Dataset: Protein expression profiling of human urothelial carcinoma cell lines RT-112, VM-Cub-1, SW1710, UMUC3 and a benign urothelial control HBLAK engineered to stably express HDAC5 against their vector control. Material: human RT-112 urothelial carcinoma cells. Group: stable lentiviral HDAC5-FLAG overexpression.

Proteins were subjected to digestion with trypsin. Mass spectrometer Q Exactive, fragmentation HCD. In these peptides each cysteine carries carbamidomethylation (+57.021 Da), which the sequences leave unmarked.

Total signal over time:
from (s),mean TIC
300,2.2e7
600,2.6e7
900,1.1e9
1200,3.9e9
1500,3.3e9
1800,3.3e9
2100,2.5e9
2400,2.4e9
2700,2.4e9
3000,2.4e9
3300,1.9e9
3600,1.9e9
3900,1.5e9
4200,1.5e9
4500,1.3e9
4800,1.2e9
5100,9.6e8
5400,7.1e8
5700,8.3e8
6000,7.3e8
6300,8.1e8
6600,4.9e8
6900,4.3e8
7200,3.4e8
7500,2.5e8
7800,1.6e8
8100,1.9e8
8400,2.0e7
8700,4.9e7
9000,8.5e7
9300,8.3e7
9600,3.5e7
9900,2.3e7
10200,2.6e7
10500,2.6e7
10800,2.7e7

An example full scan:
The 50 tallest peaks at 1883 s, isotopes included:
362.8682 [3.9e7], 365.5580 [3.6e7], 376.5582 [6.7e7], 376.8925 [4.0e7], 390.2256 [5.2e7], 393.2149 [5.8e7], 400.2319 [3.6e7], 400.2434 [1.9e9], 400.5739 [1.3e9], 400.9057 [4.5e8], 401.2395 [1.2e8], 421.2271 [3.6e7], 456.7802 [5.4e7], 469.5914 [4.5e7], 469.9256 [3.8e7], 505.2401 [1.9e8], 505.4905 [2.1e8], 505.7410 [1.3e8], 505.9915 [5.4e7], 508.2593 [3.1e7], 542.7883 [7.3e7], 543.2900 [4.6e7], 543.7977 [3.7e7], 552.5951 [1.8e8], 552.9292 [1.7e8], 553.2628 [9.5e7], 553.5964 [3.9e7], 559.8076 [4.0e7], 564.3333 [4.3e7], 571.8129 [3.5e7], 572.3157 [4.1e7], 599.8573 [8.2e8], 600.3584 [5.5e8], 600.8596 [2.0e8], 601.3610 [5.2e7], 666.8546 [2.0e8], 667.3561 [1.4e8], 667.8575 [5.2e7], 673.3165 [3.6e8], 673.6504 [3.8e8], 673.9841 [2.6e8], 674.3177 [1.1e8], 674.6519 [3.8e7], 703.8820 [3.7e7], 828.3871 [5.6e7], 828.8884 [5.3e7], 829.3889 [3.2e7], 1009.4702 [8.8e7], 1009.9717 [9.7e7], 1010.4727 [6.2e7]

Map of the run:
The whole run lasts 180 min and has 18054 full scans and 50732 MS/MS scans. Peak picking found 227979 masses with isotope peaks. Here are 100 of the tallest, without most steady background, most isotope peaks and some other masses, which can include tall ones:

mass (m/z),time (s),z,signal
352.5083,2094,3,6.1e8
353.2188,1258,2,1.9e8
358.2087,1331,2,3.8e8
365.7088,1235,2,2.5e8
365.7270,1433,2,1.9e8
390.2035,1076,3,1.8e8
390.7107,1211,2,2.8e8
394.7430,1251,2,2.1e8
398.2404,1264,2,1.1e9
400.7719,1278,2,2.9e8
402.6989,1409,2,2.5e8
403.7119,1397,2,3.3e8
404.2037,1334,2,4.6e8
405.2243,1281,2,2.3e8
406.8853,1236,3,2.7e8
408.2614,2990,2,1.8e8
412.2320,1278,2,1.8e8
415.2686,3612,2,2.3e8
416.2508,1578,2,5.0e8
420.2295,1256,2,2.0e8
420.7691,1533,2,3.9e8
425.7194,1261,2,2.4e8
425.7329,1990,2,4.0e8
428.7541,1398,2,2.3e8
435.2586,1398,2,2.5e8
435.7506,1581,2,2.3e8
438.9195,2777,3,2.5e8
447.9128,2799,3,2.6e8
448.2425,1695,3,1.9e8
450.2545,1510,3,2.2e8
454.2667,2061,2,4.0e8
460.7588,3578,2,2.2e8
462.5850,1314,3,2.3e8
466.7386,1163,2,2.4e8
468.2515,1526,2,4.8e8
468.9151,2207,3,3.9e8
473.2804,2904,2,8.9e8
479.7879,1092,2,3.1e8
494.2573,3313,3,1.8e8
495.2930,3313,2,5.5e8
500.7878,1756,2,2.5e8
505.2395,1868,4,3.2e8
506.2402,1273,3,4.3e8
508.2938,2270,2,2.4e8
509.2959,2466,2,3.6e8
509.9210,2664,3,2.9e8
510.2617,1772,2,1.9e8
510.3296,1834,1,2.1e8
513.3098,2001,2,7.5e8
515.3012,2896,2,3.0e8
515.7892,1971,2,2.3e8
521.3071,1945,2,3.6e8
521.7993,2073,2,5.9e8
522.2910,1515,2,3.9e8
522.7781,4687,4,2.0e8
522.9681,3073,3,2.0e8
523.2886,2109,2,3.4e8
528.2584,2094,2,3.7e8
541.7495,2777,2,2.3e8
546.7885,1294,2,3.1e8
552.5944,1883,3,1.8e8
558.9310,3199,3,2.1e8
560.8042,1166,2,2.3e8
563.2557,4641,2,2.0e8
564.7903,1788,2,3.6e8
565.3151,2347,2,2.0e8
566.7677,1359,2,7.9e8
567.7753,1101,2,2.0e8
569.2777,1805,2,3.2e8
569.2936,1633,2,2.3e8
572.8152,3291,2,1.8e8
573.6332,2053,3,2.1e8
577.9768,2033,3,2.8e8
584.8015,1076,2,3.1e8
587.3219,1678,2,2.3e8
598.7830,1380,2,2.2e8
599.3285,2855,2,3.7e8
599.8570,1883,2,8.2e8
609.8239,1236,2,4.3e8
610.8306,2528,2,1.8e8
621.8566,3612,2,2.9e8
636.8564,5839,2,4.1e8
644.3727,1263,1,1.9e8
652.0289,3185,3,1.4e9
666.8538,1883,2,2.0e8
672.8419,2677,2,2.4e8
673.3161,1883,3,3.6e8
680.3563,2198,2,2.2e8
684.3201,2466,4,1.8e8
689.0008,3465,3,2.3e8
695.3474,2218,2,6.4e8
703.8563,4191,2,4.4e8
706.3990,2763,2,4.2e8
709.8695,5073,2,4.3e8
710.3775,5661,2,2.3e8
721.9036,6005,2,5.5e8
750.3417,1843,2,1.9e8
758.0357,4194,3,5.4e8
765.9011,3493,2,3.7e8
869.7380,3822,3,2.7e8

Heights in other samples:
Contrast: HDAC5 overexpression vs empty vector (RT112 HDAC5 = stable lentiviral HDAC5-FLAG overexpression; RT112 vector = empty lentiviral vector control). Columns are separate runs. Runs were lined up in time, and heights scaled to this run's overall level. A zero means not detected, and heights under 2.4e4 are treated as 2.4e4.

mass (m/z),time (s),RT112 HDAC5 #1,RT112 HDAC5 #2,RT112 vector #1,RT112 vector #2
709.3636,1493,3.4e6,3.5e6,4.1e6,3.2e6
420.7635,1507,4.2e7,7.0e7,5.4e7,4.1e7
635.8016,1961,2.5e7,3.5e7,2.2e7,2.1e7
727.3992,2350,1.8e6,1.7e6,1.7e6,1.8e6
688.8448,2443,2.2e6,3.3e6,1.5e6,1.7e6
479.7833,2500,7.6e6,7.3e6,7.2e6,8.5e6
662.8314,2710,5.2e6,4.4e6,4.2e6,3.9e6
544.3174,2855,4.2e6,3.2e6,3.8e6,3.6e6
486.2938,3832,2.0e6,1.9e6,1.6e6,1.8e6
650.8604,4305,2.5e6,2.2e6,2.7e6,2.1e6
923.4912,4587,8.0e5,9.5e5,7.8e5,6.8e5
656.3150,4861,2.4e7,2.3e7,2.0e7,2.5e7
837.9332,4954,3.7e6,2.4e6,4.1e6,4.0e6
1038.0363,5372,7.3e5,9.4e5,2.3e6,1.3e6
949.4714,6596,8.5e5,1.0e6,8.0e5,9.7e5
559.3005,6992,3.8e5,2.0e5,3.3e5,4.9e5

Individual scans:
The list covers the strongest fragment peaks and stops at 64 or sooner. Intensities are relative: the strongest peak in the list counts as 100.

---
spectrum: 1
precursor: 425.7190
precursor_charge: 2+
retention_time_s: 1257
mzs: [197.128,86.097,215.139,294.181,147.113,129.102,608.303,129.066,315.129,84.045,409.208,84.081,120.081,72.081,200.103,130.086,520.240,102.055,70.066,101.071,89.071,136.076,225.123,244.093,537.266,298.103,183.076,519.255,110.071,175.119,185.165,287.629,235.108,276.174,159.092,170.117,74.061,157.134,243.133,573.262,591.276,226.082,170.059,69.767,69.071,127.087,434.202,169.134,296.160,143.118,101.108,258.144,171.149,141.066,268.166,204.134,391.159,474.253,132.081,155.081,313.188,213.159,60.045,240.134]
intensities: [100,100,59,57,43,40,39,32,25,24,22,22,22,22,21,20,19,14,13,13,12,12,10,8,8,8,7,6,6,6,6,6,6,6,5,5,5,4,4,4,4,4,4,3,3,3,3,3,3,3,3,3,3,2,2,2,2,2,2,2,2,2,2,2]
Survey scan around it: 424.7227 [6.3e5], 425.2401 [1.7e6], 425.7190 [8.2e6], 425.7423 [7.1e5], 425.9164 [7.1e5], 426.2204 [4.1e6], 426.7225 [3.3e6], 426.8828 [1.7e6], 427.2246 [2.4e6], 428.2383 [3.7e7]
Top candidate: EIAQDFK
Posterior probability: 99%
Source protein: Histone H3.1 (H3C1, P68431) (or a close relative)
Matched peaks:
- 84.05: imm(E-H2O)
- 84.08: imm(K-NH3)
- 86.10: imm(L/I)
- 101.07: imm(Q)
- 101.11: imm(K)
- 102.06: a1+
- 120.08: imm(F)
- 129.10: y1-H2O+
- 130.09: y1-NH3+
- 147.11: y1+
- 200.10: int(AQ)
- 215.14: a2+
- 225.12: b2-H2O+
- 243.13: b2+
- 244.09: int(QD)
- 294.18: y2+
- 296.16: b3-H2O+
- 313.19: int(IAQ)
- 315.13: int(AQD)
- 391.16: int(QDF)
- 409.21: y3+
- 519.26: y4-H2O+
- 520.24: y4-NH3+
- 537.27: y4+
- 591.28: y5-NH3+
- 608.30: y5+

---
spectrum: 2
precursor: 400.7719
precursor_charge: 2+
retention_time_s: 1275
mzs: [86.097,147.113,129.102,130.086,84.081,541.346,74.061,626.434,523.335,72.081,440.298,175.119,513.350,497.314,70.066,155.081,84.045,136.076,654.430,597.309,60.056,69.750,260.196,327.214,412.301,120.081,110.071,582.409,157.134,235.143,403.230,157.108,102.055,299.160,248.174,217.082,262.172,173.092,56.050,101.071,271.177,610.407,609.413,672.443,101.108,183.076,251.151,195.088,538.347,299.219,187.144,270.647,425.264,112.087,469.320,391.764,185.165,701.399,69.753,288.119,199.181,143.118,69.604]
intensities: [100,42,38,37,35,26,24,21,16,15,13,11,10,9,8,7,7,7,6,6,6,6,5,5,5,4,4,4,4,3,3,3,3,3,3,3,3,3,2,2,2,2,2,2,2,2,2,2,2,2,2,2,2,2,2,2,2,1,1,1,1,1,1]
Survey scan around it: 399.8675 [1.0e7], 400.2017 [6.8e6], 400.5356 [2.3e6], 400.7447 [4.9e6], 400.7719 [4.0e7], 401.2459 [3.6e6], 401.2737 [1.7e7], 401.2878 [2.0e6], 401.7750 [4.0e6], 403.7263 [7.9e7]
Top candidate: RGILTLK
Posterior probability: 80%
Other possibilities: none of these - 20%
Source protein: Actin, cytoplasmic 2 (ACTG1, P63261) (or a close relative), if the peptide is right
Matched peaks:
- 74.06: imm(T)
- 84.08: imm(K-NH3)
- 86.10: imm(L/I)
- 101.11: imm(K)
- 112.09: imm(R-NH3)
- 129.10: y1-H2O+
- 130.09: y1-NH3+
- 147.11: y1+
- 260.20: y2+
- 262.17: b5-H2O++
- 271.18: b5++
- 299.22: a3+
- 327.21: b3+
- 391.76: p-H2O++
- 412.30: a4+
- 440.30: b4+
- 513.35: a5+
- 523.34: b5-H2O+
- 541.35: b5+
- 626.43: a6+
- 654.43: b6+

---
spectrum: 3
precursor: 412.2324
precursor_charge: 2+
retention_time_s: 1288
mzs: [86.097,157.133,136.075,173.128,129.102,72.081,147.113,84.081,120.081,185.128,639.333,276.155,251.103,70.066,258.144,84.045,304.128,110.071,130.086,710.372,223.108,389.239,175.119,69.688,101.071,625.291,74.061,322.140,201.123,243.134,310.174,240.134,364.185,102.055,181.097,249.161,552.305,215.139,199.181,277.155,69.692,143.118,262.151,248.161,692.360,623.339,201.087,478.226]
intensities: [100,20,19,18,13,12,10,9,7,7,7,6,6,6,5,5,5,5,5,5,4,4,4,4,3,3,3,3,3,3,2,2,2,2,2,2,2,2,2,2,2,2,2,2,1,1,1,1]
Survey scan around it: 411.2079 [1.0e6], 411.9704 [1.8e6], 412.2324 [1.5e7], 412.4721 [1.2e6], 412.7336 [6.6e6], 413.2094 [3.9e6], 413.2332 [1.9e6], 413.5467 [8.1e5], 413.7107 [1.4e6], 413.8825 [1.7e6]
Top candidate: LASYLEK
Posterior probability: 99%
Source protein: Keratin, type I cytoskeletal 13 (KRT13, P13646) (or a close relative), a common contaminant
Matched peaks:
- 84.05: imm(E-H2O)
- 84.08: imm(K-NH3)
- 86.10: imm(L/I)
- 102.06: imm(E)
- 129.10: y1-H2O+
- 130.09: y1-NH3+
- 136.08: imm(Y)
- 147.11: y1+
- 157.13: a2+
- 185.13: b2+
- 215.14: int(LE-CO)
- 223.11: int(SY-CO)
- 243.13: int(LE)
- 249.16: int(YL-CO)
- 251.10: int(SY)
- 258.14: y2-H2O+
- 276.16: y2+
- 277.16: int(YL)
- 304.13: int(ASY-H2O)
- 322.14: int(ASY)
- 364.19: int(SYL)
- 389.24: y3+
- 552.31: y4+
- 639.33: y5+
- 692.36: y6-H2O+
- 710.37: y6+

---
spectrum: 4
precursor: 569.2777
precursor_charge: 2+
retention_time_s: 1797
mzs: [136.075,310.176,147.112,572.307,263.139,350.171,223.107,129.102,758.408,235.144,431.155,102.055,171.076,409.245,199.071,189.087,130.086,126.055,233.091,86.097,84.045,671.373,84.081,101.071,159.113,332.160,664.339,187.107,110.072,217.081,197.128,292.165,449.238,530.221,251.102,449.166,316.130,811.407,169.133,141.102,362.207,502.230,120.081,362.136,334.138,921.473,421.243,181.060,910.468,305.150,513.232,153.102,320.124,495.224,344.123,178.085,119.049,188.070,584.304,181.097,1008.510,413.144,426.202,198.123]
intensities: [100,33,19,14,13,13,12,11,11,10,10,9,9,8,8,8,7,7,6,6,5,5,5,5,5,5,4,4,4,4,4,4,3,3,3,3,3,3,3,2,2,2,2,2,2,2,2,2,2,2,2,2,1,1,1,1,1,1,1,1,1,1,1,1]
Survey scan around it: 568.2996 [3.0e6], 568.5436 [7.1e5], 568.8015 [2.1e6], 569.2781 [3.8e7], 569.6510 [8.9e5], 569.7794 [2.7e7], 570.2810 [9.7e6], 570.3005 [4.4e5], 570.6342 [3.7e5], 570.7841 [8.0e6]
Top candidate: ESYSVYVYK
Posterior probability: 99%
Source protein: Histone H2B type 1-D (H2BC5, P58876) (or a close relative)
Matched peaks:
- 84.05: imm(E-H2O)
- 84.08: imm(K-NH3)
- 102.06: a1+
- 129.10: y1-H2O+
- 130.09: y1-NH3+
- 136.08: imm(Y)
- 147.11: y1+
- 159.11: int(SV-CO)
- 187.11: int(SV)
- 189.09: a2+
- 199.07: b2-H2O+
- 217.08: b2+
- 223.11: int(SY-CO)
- 233.09: int(SY-H2O)
- 235.14: int(VY-CO)
- 251.10: int(SY)
- 263.14: int(VY)
- 292.17: y2-H2O+
- 310.18: y2+
- 332.16: int(YSV-H2O)
- 350.17: int(YSV)
- 362.14: b3-H2O+
- 362.21: int(VYV)
- 409.25: y3+
- 426.20: int(YVY)
- 449.17: b4-H2O+
- 449.24: int(SVYV)
- 513.23: int(YSVY)
- 572.31: y4+
- 671.37: y5+
- 758.41: y6+
- 921.47: y7+
- 1008.51: y8+

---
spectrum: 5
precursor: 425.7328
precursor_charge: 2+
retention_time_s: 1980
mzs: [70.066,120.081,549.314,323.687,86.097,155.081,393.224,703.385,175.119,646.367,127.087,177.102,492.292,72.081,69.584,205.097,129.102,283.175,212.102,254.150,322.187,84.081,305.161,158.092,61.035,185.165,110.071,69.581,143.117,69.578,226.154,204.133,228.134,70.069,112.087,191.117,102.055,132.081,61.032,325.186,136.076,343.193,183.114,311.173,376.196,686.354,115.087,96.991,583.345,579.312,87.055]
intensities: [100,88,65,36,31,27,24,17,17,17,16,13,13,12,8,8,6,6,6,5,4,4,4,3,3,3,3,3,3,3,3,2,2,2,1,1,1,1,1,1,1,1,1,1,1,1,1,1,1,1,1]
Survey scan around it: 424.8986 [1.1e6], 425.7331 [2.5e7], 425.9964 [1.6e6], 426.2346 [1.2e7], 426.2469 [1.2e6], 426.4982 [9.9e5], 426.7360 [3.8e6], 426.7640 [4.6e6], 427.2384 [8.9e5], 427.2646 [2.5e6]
Top candidate: FGPGVAFR
Posterior probability: 99%
Source protein: Keratin, type I cytoskeletal 19 (KRT19, P08727) (or a close relative)
Matched peaks:
- 70.07: imm(P)
- 72.08: imm(V)
- 112.09: imm(R-NH3)
- 120.08: imm(F)
- 127.09: int(GP-CO)
- 155.08: int(GP)
- 158.09: y1-NH3+
- 175.12: y1+
- 177.10: a2+
- 205.10: b2+
- 212.10: int(GPG)
- 228.13: int(GVA)
- 254.15: int(PGV)
- 305.16: y2-NH3+
- 311.17: int(GPGV)
- 322.19: y2+
- 323.69: y6++
- 325.19: int(PGVA)
- 376.20: y3-NH3+
- 393.22: y3+
- 492.29: y4+
- 549.31: y5+
- 646.37: y6+
- 703.39: y7+

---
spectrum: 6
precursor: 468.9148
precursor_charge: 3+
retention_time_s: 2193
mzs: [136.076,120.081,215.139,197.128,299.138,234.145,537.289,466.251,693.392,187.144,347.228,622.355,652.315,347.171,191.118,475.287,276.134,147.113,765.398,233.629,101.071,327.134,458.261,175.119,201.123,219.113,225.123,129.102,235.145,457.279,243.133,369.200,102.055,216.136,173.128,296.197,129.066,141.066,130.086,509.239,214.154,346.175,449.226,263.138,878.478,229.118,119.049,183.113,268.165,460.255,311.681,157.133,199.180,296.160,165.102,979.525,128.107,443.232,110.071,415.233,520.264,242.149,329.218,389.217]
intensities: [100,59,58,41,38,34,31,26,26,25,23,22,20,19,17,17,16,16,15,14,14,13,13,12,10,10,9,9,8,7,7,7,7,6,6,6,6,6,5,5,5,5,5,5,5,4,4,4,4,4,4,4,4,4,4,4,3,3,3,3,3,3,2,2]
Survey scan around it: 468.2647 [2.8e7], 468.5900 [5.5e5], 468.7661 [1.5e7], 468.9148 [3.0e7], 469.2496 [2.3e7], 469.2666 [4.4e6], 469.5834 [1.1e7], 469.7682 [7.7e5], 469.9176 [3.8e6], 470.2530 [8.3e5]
Top candidate: YYVTIIDAPGHR
Posterior probability: 99%
Source protein: Elongation factor 1-alpha 1 (EEF1A1, P68104) (or a close relative)
Matched peaks:
- 110.07: imm(H)
- 136.08: imm(Y)
- 175.12: y1+
- 233.63: y4++
- 299.14: a2+
- 327.13: b2+
- 369.20: y3+
- 449.23: y4-NH3+
- 466.25: y4+
- 509.24: b4-H2O+
- 520.26: y5-NH3+
- 537.29: y5+
- 652.32: y6+
- 765.40: y7+
- 878.48: y8+
- 979.53: y9+

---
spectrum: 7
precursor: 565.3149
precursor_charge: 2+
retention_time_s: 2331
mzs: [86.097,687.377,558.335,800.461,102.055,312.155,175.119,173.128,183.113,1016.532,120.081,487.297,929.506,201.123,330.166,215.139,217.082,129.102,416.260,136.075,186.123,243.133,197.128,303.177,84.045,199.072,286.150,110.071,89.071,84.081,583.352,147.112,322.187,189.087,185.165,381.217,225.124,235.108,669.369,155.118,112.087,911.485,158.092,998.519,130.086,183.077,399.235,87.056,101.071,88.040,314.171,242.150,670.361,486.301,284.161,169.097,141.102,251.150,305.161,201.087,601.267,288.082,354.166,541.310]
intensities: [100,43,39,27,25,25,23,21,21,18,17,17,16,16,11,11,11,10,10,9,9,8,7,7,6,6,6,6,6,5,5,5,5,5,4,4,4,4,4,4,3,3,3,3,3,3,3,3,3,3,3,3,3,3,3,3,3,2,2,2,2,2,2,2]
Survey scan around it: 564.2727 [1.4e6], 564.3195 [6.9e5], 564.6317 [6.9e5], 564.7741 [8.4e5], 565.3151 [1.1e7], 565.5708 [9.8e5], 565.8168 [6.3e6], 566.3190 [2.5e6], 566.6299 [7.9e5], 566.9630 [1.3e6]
Top candidate: LSELEAALQR
Posterior probability: 99%
Source protein: Keratin, type II cytoskeletal 8 (KRT8, P05787) (or a close relative)
Matched peaks:
- 84.05: imm(E-H2O)
- 86.10: imm(L/I)
- 101.07: imm(Q)
- 102.06: imm(E)
- 112.09: imm(R-NH3)
- 158.09: y1-NH3+
- 173.13: a2+
- 175.12: y1+
- 183.08: int(EA-H2O)
- 183.11: b2-H2O+
- 189.09: int(SE-CO)
- 199.07: int(SE-H2O)
- 201.09: int(EA)
- 201.12: b2+
- 215.14: int(EL-CO)
- 217.08: int(SE)
- 225.12: int(EL-H2O)
- 242.15: int(LQ)
- 243.13: int(EL)
- 286.15: y2-NH3+
- 303.18: y2+
- 312.16: b3-H2O+
- 314.17: int(LEA)
- 330.17: b3+
- 399.24: y3-NH3+
- 416.26: y3+
- 487.30: y4+
- 541.31: y5-NH3+
- 558.34: y5+
- 669.37: y6-H2O+
- 687.38: y6+
- 800.46: y7+
- 911.49: y8-H2O+
- 929.51: y8+
- 998.52: y9-H2O+
- 1016.53: y9+

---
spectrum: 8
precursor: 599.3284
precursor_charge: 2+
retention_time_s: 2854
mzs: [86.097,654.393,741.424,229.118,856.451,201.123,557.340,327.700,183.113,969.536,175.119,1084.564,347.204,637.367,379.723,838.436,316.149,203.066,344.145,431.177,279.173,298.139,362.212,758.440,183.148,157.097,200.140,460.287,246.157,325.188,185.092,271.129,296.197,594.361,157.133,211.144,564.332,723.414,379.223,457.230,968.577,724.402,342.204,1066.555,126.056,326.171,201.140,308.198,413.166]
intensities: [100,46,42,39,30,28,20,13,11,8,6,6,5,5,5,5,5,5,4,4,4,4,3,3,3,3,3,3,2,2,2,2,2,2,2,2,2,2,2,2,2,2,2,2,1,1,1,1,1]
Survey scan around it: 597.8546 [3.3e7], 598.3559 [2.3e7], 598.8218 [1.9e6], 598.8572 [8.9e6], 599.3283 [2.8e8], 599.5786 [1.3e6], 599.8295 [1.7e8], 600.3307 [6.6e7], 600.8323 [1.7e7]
Top candidate: LDIDSPPITAR
Posterior probability: 99%
Source protein: Pyruvate kinase PKM (PKM, P14618)
Matched peaks:
- 86.10: imm(L/I)
- 157.10: int(SP-CO)
- 175.12: y1+
- 183.15: int(PI-CO)
- 185.09: int(SP)
- 201.12: a2+
- 203.07: int(DS)
- 211.14: int(PI)
- 229.12: b2+
- 246.16: y2+
- 279.17: y5++
- 298.14: int(IDS-H2O)
- 308.20: int(PPI)
- 316.15: int(IDS)
- 327.70: y6++
- 342.20: b3+
- 344.15: int(DID)
- 347.20: y3+
- 362.21: y7-H2O++
- 431.18: int(DIDS)
- 457.23: b4+
- 460.29: y4+
- 557.34: y5+
- 637.37: y6-NH3+
- 654.39: y6+
- 723.41: y7-H2O+
- 724.40: y7-NH3+
- 741.42: y7+
- 838.44: y8-H2O+
- 856.45: y8+
- 969.54: y9+
- 1066.56: y10-H2O+
- 1084.56: y10+

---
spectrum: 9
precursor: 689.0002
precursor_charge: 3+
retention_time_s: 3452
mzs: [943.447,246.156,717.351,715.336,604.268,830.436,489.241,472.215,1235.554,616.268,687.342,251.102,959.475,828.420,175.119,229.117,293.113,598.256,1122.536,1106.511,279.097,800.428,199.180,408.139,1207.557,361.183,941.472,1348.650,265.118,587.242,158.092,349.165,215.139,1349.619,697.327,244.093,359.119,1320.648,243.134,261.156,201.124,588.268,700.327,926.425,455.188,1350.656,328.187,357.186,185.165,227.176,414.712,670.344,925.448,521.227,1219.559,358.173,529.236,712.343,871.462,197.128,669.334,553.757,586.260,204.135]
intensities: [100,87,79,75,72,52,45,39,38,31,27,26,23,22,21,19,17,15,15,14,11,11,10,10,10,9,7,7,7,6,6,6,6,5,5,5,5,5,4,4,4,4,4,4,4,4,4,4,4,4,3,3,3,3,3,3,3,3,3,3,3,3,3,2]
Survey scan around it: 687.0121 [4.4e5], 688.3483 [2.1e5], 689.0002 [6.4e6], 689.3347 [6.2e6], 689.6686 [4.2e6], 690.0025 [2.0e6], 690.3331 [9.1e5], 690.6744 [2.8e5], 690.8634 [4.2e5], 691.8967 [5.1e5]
Top candidate: RAEDGSVIDYELIDQDAR
Posterior probability: 99%
Source protein: Annexin A2 (ANXA2, P07355)
Matched peaks:
- 158.09: y1-NH3+
- 175.12: y1+
- 199.18: int(LI-CO)
- 201.12: int(ID-CO)
- 215.14: int(EL-CO)
- 227.18: int(LI)
- 229.12: int(ID)
- 243.13: int(EL)
- 244.09: int(DQ)
- 246.16: y2+
- 251.10: int(DY-CO)
- 265.12: int(YE-CO)
- 279.10: int(DY)
- 293.11: int(YE)
- 328.19: int(VID)
- 349.17: b7-H2O++
- 357.19: b3+
- 358.17: b7++
- 359.12: int(DQD)
- 361.18: y3+
- 408.14: int(DYE)
- 414.71: b8++
- 455.19: b4-NH3+
- 472.22: b4+
- 489.24: y4+
- 521.23: int(IDYE)
- 529.24: b5+
- 553.76: b10++
- 586.26: y5-H2O+
- 587.24: y5-NH3+
- 598.26: b6-H2O+
- 604.27: y5+
- 616.27: b6+
- 687.34: a7+
- 697.33: b7-H2O+
- 700.33: y6-NH3+
- 715.34: b7+
- 717.35: y6+
- 800.43: a8+
- 828.42: b8+
- 830.44: y7+
- 926.43: b9-NH3+
- 941.47: y8-H2O+
- 943.45: b9+
- 959.48: y8+
- 1106.51: b10+
- 1122.54: y9+
- 1207.56: a11+
- 1219.56: y10-H2O+
- 1235.55: b11+
- 1350.66: y11+

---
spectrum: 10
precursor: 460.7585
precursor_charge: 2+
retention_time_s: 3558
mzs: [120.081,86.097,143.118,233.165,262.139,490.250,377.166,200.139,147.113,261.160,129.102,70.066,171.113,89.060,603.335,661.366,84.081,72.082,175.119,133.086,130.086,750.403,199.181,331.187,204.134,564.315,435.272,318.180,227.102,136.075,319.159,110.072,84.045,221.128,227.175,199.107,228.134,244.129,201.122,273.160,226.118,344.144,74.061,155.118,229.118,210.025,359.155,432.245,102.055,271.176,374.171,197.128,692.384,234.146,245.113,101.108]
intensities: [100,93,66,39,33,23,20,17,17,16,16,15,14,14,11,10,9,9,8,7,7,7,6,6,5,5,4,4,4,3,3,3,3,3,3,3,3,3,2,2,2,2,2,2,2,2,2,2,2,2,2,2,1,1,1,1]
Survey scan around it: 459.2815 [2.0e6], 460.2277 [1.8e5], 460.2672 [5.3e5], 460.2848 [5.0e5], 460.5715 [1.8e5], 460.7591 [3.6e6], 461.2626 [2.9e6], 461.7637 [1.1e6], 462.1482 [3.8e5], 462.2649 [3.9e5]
Top candidate: GLFIIDDK
Posterior probability: 99%
Source protein: Peroxiredoxin-1 (PRDX1, Q06830) (or a close relative)
Matched peaks:
- 84.08: imm(K-NH3)
- 86.10: imm(L/I)
- 101.11: imm(K)
- 120.08: imm(F)
- 129.10: y1-H2O+
- 130.09: y1-NH3+
- 143.12: a2+
- 147.11: y1+
- 171.11: b2+
- 199.18: int(II-CO)
- 201.12: int(ID-CO)
- 227.18: int(II)
- 229.12: int(ID)
- 233.17: int(LF-CO)
- 244.13: y2-H2O+
- 245.11: y2-NH3+
- 261.16: int(LF)
- 262.14: y2+
- 318.18: b3+
- 344.14: int(IDD)
- 359.16: y3-H2O+
- 377.17: y3+
- 432.25: y7++
- 490.25: y4+
- 603.34: y5+
- 750.40: y6+

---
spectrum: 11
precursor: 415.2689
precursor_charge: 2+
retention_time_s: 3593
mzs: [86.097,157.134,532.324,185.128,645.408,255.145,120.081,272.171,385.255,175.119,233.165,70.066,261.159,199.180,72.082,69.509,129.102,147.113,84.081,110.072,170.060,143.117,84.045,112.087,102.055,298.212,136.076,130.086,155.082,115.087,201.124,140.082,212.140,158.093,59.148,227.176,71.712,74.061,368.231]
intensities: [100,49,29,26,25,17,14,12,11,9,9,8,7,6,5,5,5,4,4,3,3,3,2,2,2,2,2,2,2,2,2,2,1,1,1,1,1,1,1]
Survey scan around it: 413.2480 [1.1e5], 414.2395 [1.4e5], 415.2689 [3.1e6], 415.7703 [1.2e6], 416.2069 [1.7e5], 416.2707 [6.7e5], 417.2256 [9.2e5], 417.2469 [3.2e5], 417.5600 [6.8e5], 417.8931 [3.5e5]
Top candidate: ALLFIPR
Posterior probability: 98%
Source protein: Heat shock protein HSP 90-beta (HSP90AB1, P08238) (or a close relative)
Matched peaks:
- 70.07: imm(P)
- 86.10: imm(L/I)
- 112.09: imm(R-NH3)
- 120.08: imm(F)
- 157.13: a2+
- 158.09: y1-NH3+
- 175.12: y1+
- 185.13: b2+
- 199.18: int(LL-CO)
- 227.18: int(LL)
- 233.17: int(LF-CO)
- 255.15: y2-NH3+
- 261.16: int(LF)
- 272.17: y2+
- 298.21: b3+
- 368.23: y3-NH3+
- 385.26: y3+
- 532.32: y4+
- 645.41: y5+

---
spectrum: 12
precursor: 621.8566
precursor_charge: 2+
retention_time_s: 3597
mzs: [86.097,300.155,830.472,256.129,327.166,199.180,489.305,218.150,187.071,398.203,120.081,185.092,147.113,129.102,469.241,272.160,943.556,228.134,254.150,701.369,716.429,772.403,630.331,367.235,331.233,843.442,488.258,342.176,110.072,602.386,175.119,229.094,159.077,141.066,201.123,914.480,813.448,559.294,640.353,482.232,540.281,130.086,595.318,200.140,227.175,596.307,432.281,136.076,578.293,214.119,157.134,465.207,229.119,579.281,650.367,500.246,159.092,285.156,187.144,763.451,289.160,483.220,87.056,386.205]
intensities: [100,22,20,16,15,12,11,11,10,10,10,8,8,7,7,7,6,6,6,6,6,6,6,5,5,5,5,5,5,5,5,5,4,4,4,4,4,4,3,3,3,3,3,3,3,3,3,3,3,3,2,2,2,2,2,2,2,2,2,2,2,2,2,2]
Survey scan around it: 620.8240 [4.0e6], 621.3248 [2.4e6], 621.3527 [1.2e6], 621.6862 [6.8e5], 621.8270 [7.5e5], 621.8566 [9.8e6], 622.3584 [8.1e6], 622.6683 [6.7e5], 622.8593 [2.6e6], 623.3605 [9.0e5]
Top candidate: ADLINNLGTIAK
Posterior probability: 99%
Source protein: Heat shock protein HSP 90-alpha (HSP90AA1, P07900) (or a close relative)
Matched peaks:
- 86.10: imm(L/I)
- 87.06: imm(N)
- 129.10: y1-H2O+
- 130.09: y1-NH3+
- 147.11: y1+
- 159.08: a2+
- 187.07: b2+
- 199.18: int(LI-CO)
- 200.14: y2-H2O+
- 201.12: y2-NH3+
- 218.15: y2+
- 227.18: int(LI)
- 228.13: int(IN)
- 229.09: int(NN)
- 229.12: int(DL)
- 272.16: a3+
- 285.16: int(NLG)
- 300.16: b3+
- 331.23: y3+
- 342.18: int(INN)
- 386.21: int(NLGT)
- 432.28: y4+
- 489.31: y5+
- 602.39: y6+
- 716.43: y7+
- 813.45: y8-NH3+
- 830.47: y8+
- 943.56: y9+

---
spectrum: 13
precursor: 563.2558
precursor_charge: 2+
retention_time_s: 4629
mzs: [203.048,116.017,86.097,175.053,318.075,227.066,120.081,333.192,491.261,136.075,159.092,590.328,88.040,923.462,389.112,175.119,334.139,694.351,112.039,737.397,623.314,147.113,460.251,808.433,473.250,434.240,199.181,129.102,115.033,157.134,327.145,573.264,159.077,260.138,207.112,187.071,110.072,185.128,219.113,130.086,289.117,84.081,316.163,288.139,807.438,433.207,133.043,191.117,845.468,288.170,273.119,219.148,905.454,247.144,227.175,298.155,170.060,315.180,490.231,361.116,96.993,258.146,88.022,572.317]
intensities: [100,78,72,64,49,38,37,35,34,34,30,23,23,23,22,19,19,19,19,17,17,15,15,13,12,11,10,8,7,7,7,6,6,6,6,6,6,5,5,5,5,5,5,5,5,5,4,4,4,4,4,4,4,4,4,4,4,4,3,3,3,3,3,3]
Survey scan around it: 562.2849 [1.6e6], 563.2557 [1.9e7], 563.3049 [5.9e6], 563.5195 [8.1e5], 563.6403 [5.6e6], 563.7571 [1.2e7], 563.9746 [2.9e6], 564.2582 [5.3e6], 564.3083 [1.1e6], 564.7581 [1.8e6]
Top candidate: (ac)-CDAFVGTWK
Posterior probability: 99%
Source protein: Fatty acid-binding protein, adipocyte (FABP4, P15090)
Matched peaks:
- 84.08: imm(K-NH3)
- 88.04: imm(D)
- 120.08: imm(F)
- 129.10: y1-H2O+
- 130.09: y1-NH3+
- 133.04: imm(C(cam))
- 147.11: y1+
- 159.08: int(GT)
- 159.09: imm(W)
- 175.05: a1+
- 187.07: int(DA)
- 191.12: int(AF-CO)
- 203.05: b1+
- 219.11: int(AF)
- 219.15: int(FV-CO)
- 247.14: int(FV)
- 258.15: int(VGT)
- 315.18: y2-H2O+
- 316.16: y2-NH3+
- 318.08: b2+
- 333.19: y2+
- 334.14: int(DAF)
- 361.12: a3+
- 389.11: b3+
- 433.21: int(DAFV)
- 434.24: y3+
- 473.25: y4-H2O+
- 491.26: y4+
- 572.32: y5-H2O+
- 590.33: y5+
- 737.40: y6+
- 808.43: y7+
- 905.45: y8-H2O+
- 923.46: y8+

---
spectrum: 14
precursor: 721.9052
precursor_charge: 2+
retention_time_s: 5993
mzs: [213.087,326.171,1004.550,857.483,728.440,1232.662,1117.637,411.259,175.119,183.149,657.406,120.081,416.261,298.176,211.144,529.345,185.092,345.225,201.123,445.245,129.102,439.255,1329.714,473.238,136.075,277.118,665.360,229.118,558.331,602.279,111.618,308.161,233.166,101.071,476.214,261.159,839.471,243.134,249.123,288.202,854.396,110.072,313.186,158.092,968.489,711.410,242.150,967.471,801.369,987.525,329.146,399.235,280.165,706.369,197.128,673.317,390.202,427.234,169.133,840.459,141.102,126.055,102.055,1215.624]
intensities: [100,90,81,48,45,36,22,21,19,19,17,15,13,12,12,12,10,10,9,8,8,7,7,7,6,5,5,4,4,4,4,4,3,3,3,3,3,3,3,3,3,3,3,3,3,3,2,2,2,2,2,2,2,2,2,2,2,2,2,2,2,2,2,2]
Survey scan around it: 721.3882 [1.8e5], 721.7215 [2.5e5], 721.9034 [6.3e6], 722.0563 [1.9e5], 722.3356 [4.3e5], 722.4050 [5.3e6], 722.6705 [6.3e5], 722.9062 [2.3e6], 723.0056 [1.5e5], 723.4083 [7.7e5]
Top candidate: LPDIFEAQIAGLR
Posterior probability: 99%
Source protein: Keratin, type II cytoskeletal 7 (KRT7, P08729) (or a close relative)
Matched peaks:
- 101.07: imm(Q)
- 102.06: imm(E)
- 120.08: imm(F)
- 158.09: y1-NH3+
- 175.12: y1+
- 183.15: a2+
- 185.09: int(PD-CO)
- 201.12: int(DI-CO)
- 211.14: b2+
- 213.09: int(PD)
- 229.12: int(DI)
- 233.17: int(IF-CO)
- 242.15: int(QI)
- 249.12: int(FE-CO)
- 261.16: int(IF)
- 277.12: int(FE)
- 288.20: y2+
- 298.18: a3+
- 308.16: b3-H2O+
- 313.19: int(AQI)
- 326.17: b3+
- 329.15: int(EAQ)
- 345.23: y3+
- 390.20: int(IFE)
- 399.24: y4-NH3+
- 411.26: a4+
- 416.26: y4+
- 439.26: b4+
- 473.24: int(PDIF)
- 476.21: int(FEAQ)
- 529.35: y5+
- 602.28: int(PDIFE)
- 657.41: y6+
- 665.36: y12++
- 673.32: int(PDIFEA)
- 711.41: y7-NH3+
- 728.44: y7+
- 839.47: y8-H2O+
- 840.46: y8-NH3+
- 857.48: y8+
- 987.53: y9-NH3+
- 1004.55: y9+
- 1117.64: y10+
- 1232.66: y11+
- 1329.71: y12+

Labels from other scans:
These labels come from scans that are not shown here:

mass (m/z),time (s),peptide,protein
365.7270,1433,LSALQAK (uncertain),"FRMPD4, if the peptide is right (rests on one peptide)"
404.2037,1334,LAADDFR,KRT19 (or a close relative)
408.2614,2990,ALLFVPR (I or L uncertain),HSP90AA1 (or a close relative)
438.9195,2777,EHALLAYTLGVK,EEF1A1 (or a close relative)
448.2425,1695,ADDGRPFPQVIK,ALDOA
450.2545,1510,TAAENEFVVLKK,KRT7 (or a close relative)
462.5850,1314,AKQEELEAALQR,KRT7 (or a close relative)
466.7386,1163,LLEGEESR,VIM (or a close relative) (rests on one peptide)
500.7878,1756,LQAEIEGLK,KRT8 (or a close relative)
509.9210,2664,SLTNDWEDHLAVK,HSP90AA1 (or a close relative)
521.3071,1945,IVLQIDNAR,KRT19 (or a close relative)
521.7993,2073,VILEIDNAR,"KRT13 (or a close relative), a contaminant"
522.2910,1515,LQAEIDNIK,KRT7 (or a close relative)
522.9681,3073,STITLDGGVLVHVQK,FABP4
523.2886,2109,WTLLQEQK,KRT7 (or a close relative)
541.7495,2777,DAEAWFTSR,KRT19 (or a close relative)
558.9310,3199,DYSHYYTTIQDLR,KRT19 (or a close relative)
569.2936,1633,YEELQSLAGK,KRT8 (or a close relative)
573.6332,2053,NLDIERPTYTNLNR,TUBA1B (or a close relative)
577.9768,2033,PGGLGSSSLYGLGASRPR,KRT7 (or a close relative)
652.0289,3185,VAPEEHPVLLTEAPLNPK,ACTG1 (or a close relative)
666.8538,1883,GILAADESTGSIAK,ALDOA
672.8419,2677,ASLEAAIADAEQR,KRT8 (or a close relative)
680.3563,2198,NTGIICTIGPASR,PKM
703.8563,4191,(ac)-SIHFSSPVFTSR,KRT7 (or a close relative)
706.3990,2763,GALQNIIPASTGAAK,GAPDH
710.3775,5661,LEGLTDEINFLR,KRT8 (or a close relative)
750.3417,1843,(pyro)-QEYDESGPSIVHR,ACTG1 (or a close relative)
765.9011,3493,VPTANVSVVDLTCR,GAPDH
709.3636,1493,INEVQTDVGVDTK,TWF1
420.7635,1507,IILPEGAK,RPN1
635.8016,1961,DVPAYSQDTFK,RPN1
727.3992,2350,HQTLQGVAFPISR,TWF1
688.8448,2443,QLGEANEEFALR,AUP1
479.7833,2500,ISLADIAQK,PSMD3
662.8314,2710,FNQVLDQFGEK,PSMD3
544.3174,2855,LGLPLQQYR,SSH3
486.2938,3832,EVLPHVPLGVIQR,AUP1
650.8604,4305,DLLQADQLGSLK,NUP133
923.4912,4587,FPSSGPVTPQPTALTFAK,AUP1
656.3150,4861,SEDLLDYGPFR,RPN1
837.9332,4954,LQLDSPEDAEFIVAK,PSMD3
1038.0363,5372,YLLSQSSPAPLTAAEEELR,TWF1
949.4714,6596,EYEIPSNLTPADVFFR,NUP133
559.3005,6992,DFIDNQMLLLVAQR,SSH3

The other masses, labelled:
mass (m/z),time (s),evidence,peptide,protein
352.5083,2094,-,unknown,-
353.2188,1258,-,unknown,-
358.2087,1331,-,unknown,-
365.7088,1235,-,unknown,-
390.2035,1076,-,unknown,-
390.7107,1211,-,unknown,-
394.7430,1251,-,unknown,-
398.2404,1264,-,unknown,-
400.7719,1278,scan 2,RGILTLK (uncertain),"ACTG1 (or a close relative), if the peptide is right"
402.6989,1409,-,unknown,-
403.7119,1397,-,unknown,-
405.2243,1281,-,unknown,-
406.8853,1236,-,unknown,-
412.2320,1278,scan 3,LASYLEK,"KRT13 (or a close relative), a contaminant"
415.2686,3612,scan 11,ALLFIPR,HSP90AB1 (or a close relative)
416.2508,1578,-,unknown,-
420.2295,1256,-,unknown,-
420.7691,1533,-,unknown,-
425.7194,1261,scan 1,EIAQDFK,H3C1 (or a close relative)
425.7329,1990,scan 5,FGPGVAFR,KRT19 (or a close relative)
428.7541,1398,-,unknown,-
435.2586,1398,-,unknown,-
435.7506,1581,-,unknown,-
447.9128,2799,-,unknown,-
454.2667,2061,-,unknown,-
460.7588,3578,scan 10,GLFIIDDK,PRDX1 (or a close relative)
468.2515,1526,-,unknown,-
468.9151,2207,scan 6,YYVTIIDAPGHR,EEF1A1 (or a close relative)
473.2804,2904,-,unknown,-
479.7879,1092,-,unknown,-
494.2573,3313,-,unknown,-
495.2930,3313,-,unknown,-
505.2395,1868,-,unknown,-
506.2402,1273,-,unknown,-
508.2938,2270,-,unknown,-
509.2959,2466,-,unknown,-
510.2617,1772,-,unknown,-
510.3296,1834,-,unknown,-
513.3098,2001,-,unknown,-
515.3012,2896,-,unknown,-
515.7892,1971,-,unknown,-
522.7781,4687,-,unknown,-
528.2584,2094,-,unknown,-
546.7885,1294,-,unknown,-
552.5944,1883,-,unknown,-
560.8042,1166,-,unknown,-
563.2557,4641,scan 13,(ac)-CDAFVGTWK,FABP4
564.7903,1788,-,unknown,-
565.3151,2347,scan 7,LSELEAALQR,KRT8 (or a close relative)
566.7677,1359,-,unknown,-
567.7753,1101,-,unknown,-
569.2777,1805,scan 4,ESYSVYVYK,H2BC5 (or a close relative)
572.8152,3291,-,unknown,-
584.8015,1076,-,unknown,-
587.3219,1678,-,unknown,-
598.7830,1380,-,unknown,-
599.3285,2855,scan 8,LDIDSPPITAR,PKM
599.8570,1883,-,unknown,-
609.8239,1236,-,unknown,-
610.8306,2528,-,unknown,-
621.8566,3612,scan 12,ADLINNLGTIAK,HSP90AA1 (or a close relative)
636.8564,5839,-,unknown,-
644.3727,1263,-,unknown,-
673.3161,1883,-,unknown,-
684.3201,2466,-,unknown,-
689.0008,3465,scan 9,RAEDGSVIDYELIDQDAR,ANXA2
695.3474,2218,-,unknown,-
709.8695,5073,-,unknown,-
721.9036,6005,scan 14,LPDIFEAQIAGLR,KRT7 (or a close relative)
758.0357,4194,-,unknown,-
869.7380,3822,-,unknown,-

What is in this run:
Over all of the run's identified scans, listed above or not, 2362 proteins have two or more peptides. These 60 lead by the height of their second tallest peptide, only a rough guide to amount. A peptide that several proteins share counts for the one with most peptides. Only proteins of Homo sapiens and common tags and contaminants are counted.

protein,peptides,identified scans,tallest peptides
"Actin, cytoplasmic 2 (ACTG1, P63261)",25,92,1.9e9 1.4e9 9.2e8
"Keratin, type II cytoskeletal 7 (KRT7, P08729)",36,83,6.7e8 5.5e8 4.4e8
"Elongation factor 1-alpha 1 (EEF1A1, P68104) (or a close relative)",22,55,6.2e8 4.1e8 3.9e8
"Keratin, type I cytoskeletal 19 (KRT19, P08727)",32,55,4.6e8 4.0e8 3.6e8
"Glyceraldehyde-3-phosphate dehydrogenase (GAPDH, P04406)",23,67,4.2e8 3.7e8 1.6e8
"Histone H2A type 1-D (H2AC7, P20671) (or a close relative)",4,13,8.5e8 3.7e8 1.3e8
"Histone H2B type 1-D (H2BC5, P58876) (or a close relative)",5,22,1.4e9 3.2e8 2.3e7
"Pyruvate kinase PKM (PKM, P14618)",37,90,3.7e8 3.0e8 2.2e8
"Histone H4 (H4C1, P62805)",8,31,3.4e8 3.0e8 4.1e7
"Heat shock protein HSP 90-alpha (HSP90AA1, P07900)",45,82,2.9e8 2.9e8 2.2e8
"Keratin, type II cytoskeletal 8 (KRT8, P05787)",20,51,2.5e8 2.4e8 2.3e8
"Histone H3.1 (H3C1, P68431)",5,5,3.3e8 2.4e8 4.6e6
"Fatty acid-binding protein, adipocyte (FABP4, P15090)",11,40,2.0e8 2.0e8 1.2e8
"Fructose-bisphosphate aldolase A (ALDOA, P04075)",24,43,2.0e8 1.9e8 1.4e8
"Peroxiredoxin-1 (PRDX1, Q06830)",14,17,2.2e8 1.9e8 1.5e8
"Keratin, type I cytoskeletal 13 (KRT13, P13646), a common contaminant",25,30,5.9e8 1.8e8 1.7e8
"Heat shock cognate 71 kDa protein (HSPA8, P11142)",32,60,2.3e8 1.7e8 1.5e8
"Annexin A2 (ANXA2, P07355)",26,48,2.3e8 1.7e8 1.6e8
"Heat shock protein HSP 90-beta (HSP90AB1, P08238)",26,44,2.3e8 1.6e8 1.5e8
"Peptidyl-prolyl cis-trans isomerase A (PPIA, P62937)",12,32,1.8e8 1.6e8 1.4e8
"ADP/ATP translocase 2 (SLC25A5, P05141)",16,37,1.6e8 1.5e8 1.4e8
"60 kDa heat shock protein, mitochondrial (HSPD1, P10809)",37,70,1.7e8 1.4e8 1.4e8
"Heterogeneous nuclear ribonucleoproteins A2/B1 (HNRNPA2B1, P22626)",23,45,1.5e8 1.4e8 9.4e7
"Non-selective voltage-gated ion channel VDAC1 (VDAC1, P21796)",16,29,1.3e8 1.2e8 7.1e7
"Tubulin alpha-1B chain (TUBA1B, P68363) (or a close relative)",21,62,2.1e8 1.0e8 9.8e7
"L-lactate dehydrogenase A chain (LDHA, P00338)",16,26,1.2e8 1.0e8 6.8e7
"L-lactate dehydrogenase B chain (LDHB, P07195)",14,23,1.1e8 1.0e8 7.8e7
"14-3-3 protein zeta/delta (YWHAZ, P63104)",11,23,1.1e8 1.0e8 3.7e7
"Heterogeneous nuclear ribonucleoproteins C1/C2 (HNRNPC, P07910)",9,20,1.1e8 1.0e8 4.7e7
"Elongation factor 2 (EEF2, P13639)",35,58,1.0e8 9.6e7 7.6e7
"Tubulin beta chain (TUBB, P07437)",24,47,1.6e8 9.6e7 8.2e7
"Heterogeneous nuclear ribonucleoprotein Q (SYNCRIP, O60506)",17,20,1.4e8 9.5e7 2.9e7
"Cofilin-1 (CFL1, P23528)",11,18,9.2e7 8.9e7 8.1e7
"Heterogeneous nuclear ribonucleoprotein K (HNRNPK, P61978)",20,52,1.1e8 8.8e7 7.4e7
"Nucleophosmin (NPM1, P06748)",7,14,1.6e8 8.7e7 5.4e7
"Nucleolin (NCL, P19338)",21,35,1.0e8 8.1e7 8.1e7
"Alpha-enolase (ENO1, P06733)",23,35,1.0e8 8.0e7 7.4e7
"ATP synthase F(1) complex subunit alpha, mitochondrial (ATP5F1A, P25705)",23,34,9.3e7 7.9e7 7.3e7
"Heterogeneous nuclear ribonucleoprotein A1 (HNRNPA1, P09651)",22,42,1.1e8 7.7e7 7.6e7
"Non-selective voltage-gated ion channel VDAC2 (VDAC2, P45880)",14,18,8.6e7 7.6e7 3.1e7
"Protein disulfide-isomerase A3 (PDIA3, P30101)",27,38,1.6e8 7.4e7 7.4e7
"Alpha-actinin-4 (ACTN4, O43707)",46,71,1.2e8 7.3e7 6.2e7
"Ubiquitin-ribosomal protein eS31 fusion protein (RPS27A, P62979)",5,11,1.7e8 7.3e7 1.8e7
"ATP synthase F(1) complex subunit beta, mitochondrial (ATP5F1B, P06576)",20,43,9.9e7 7.2e7 7.1e7
"Myosin-9 (MYH9, P35579)",72,109,1.0e8 7.1e7 4.0e7
"Nucleoside diphosphate kinase B (NME2, P22392)",9,17,8.1e7 7.0e7 6.3e7
"Elongation factor 1-delta (EEF1D, P29692)",8,8,9.8e7 7.0e7 5.7e7
"Fatty acid synthase (FASN, P49327)",89,139,7.7e7 6.9e7 5.5e7
"Malate dehydrogenase, mitochondrial (MDH2, P40926)",16,24,8.9e7 6.9e7 5.9e7
"Phosphoglycerate kinase 1 (PGK1, P00558)",16,30,7.2e7 6.7e7 6.6e7
"Small ribosomal subunit protein uS2 (RPSA, P08865)",7,11,9.0e7 6.5e7 3.0e7
"Peptidyl-prolyl cis-trans isomerase B (PPIB, P23284)",11,27,6.4e7 6.2e7 6.2e7
"Small ribosomal subunit protein uS3 (RPS3, P23396)",13,14,8.5e7 6.2e7 6.1e7
"Endoplasmin (HSP90B1, P14625)",32,40,1.3e8 6.1e7 5.3e7
"T-complex protein 1 subunit gamma (CCT3, P49368)",23,31,6.0e7 5.9e7 5.4e7
"Prelamin-A/C (LMNA, P02545)",26,32,8.8e7 5.8e7 5.5e7
"Stress-70 protein, mitochondrial (HSPA9, P38646)",29,50,1.3e8 5.7e7 2.8e7
"T-complex protein 1 subunit theta (CCT8, P50990)",24,35,7.7e7 5.7e7 4.0e7
"Elongation factor 1-gamma (EEF1G, P26641)",19,32,1.0e8 5.7e7 3.5e7
"Endoplasmic reticulum chaperone BiP (HSPA5, P11021)",22,32,6.4e7 5.6e7 5.1e7

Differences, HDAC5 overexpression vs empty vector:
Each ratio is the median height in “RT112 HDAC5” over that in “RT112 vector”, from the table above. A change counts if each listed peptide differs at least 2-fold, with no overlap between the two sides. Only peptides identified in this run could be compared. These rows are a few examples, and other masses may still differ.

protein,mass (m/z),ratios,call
"Lipid droplet-regulating VLDL assembly factor AUP1 (AUP1, Q9Y679)","688.8448, 486.2938, 923.4912","1.7, 1.1, 1.2",not clearly different
"Dolichyl-diphosphooligosaccharide--protein glycosyltransferase subunit 1 (RPN1, P04843)","420.7635, 635.8016, 656.3150","1.2, 1.4, 1",not clearly different
"Nuclear pore complex protein Nup133 (NUP133, Q8WUM0)","650.8604, 949.4714","0.98, 1",not clearly different
"26S proteasome non-ATPase regulatory subunit 3 (PSMD3, O43242)","479.7833, 662.8314, 837.9332","0.95, 1.2, 0.75",not clearly different
"Twinfilin-1 (TWF1, Q12792)","709.3636, 727.3992, 1038.0363","0.95, 1, 0.46",not clearly different
"Protein phosphatase Slingshot homolog 3 (SSH3, Q8TE77)","544.3174, 559.3005","1, 0.71",not clearly different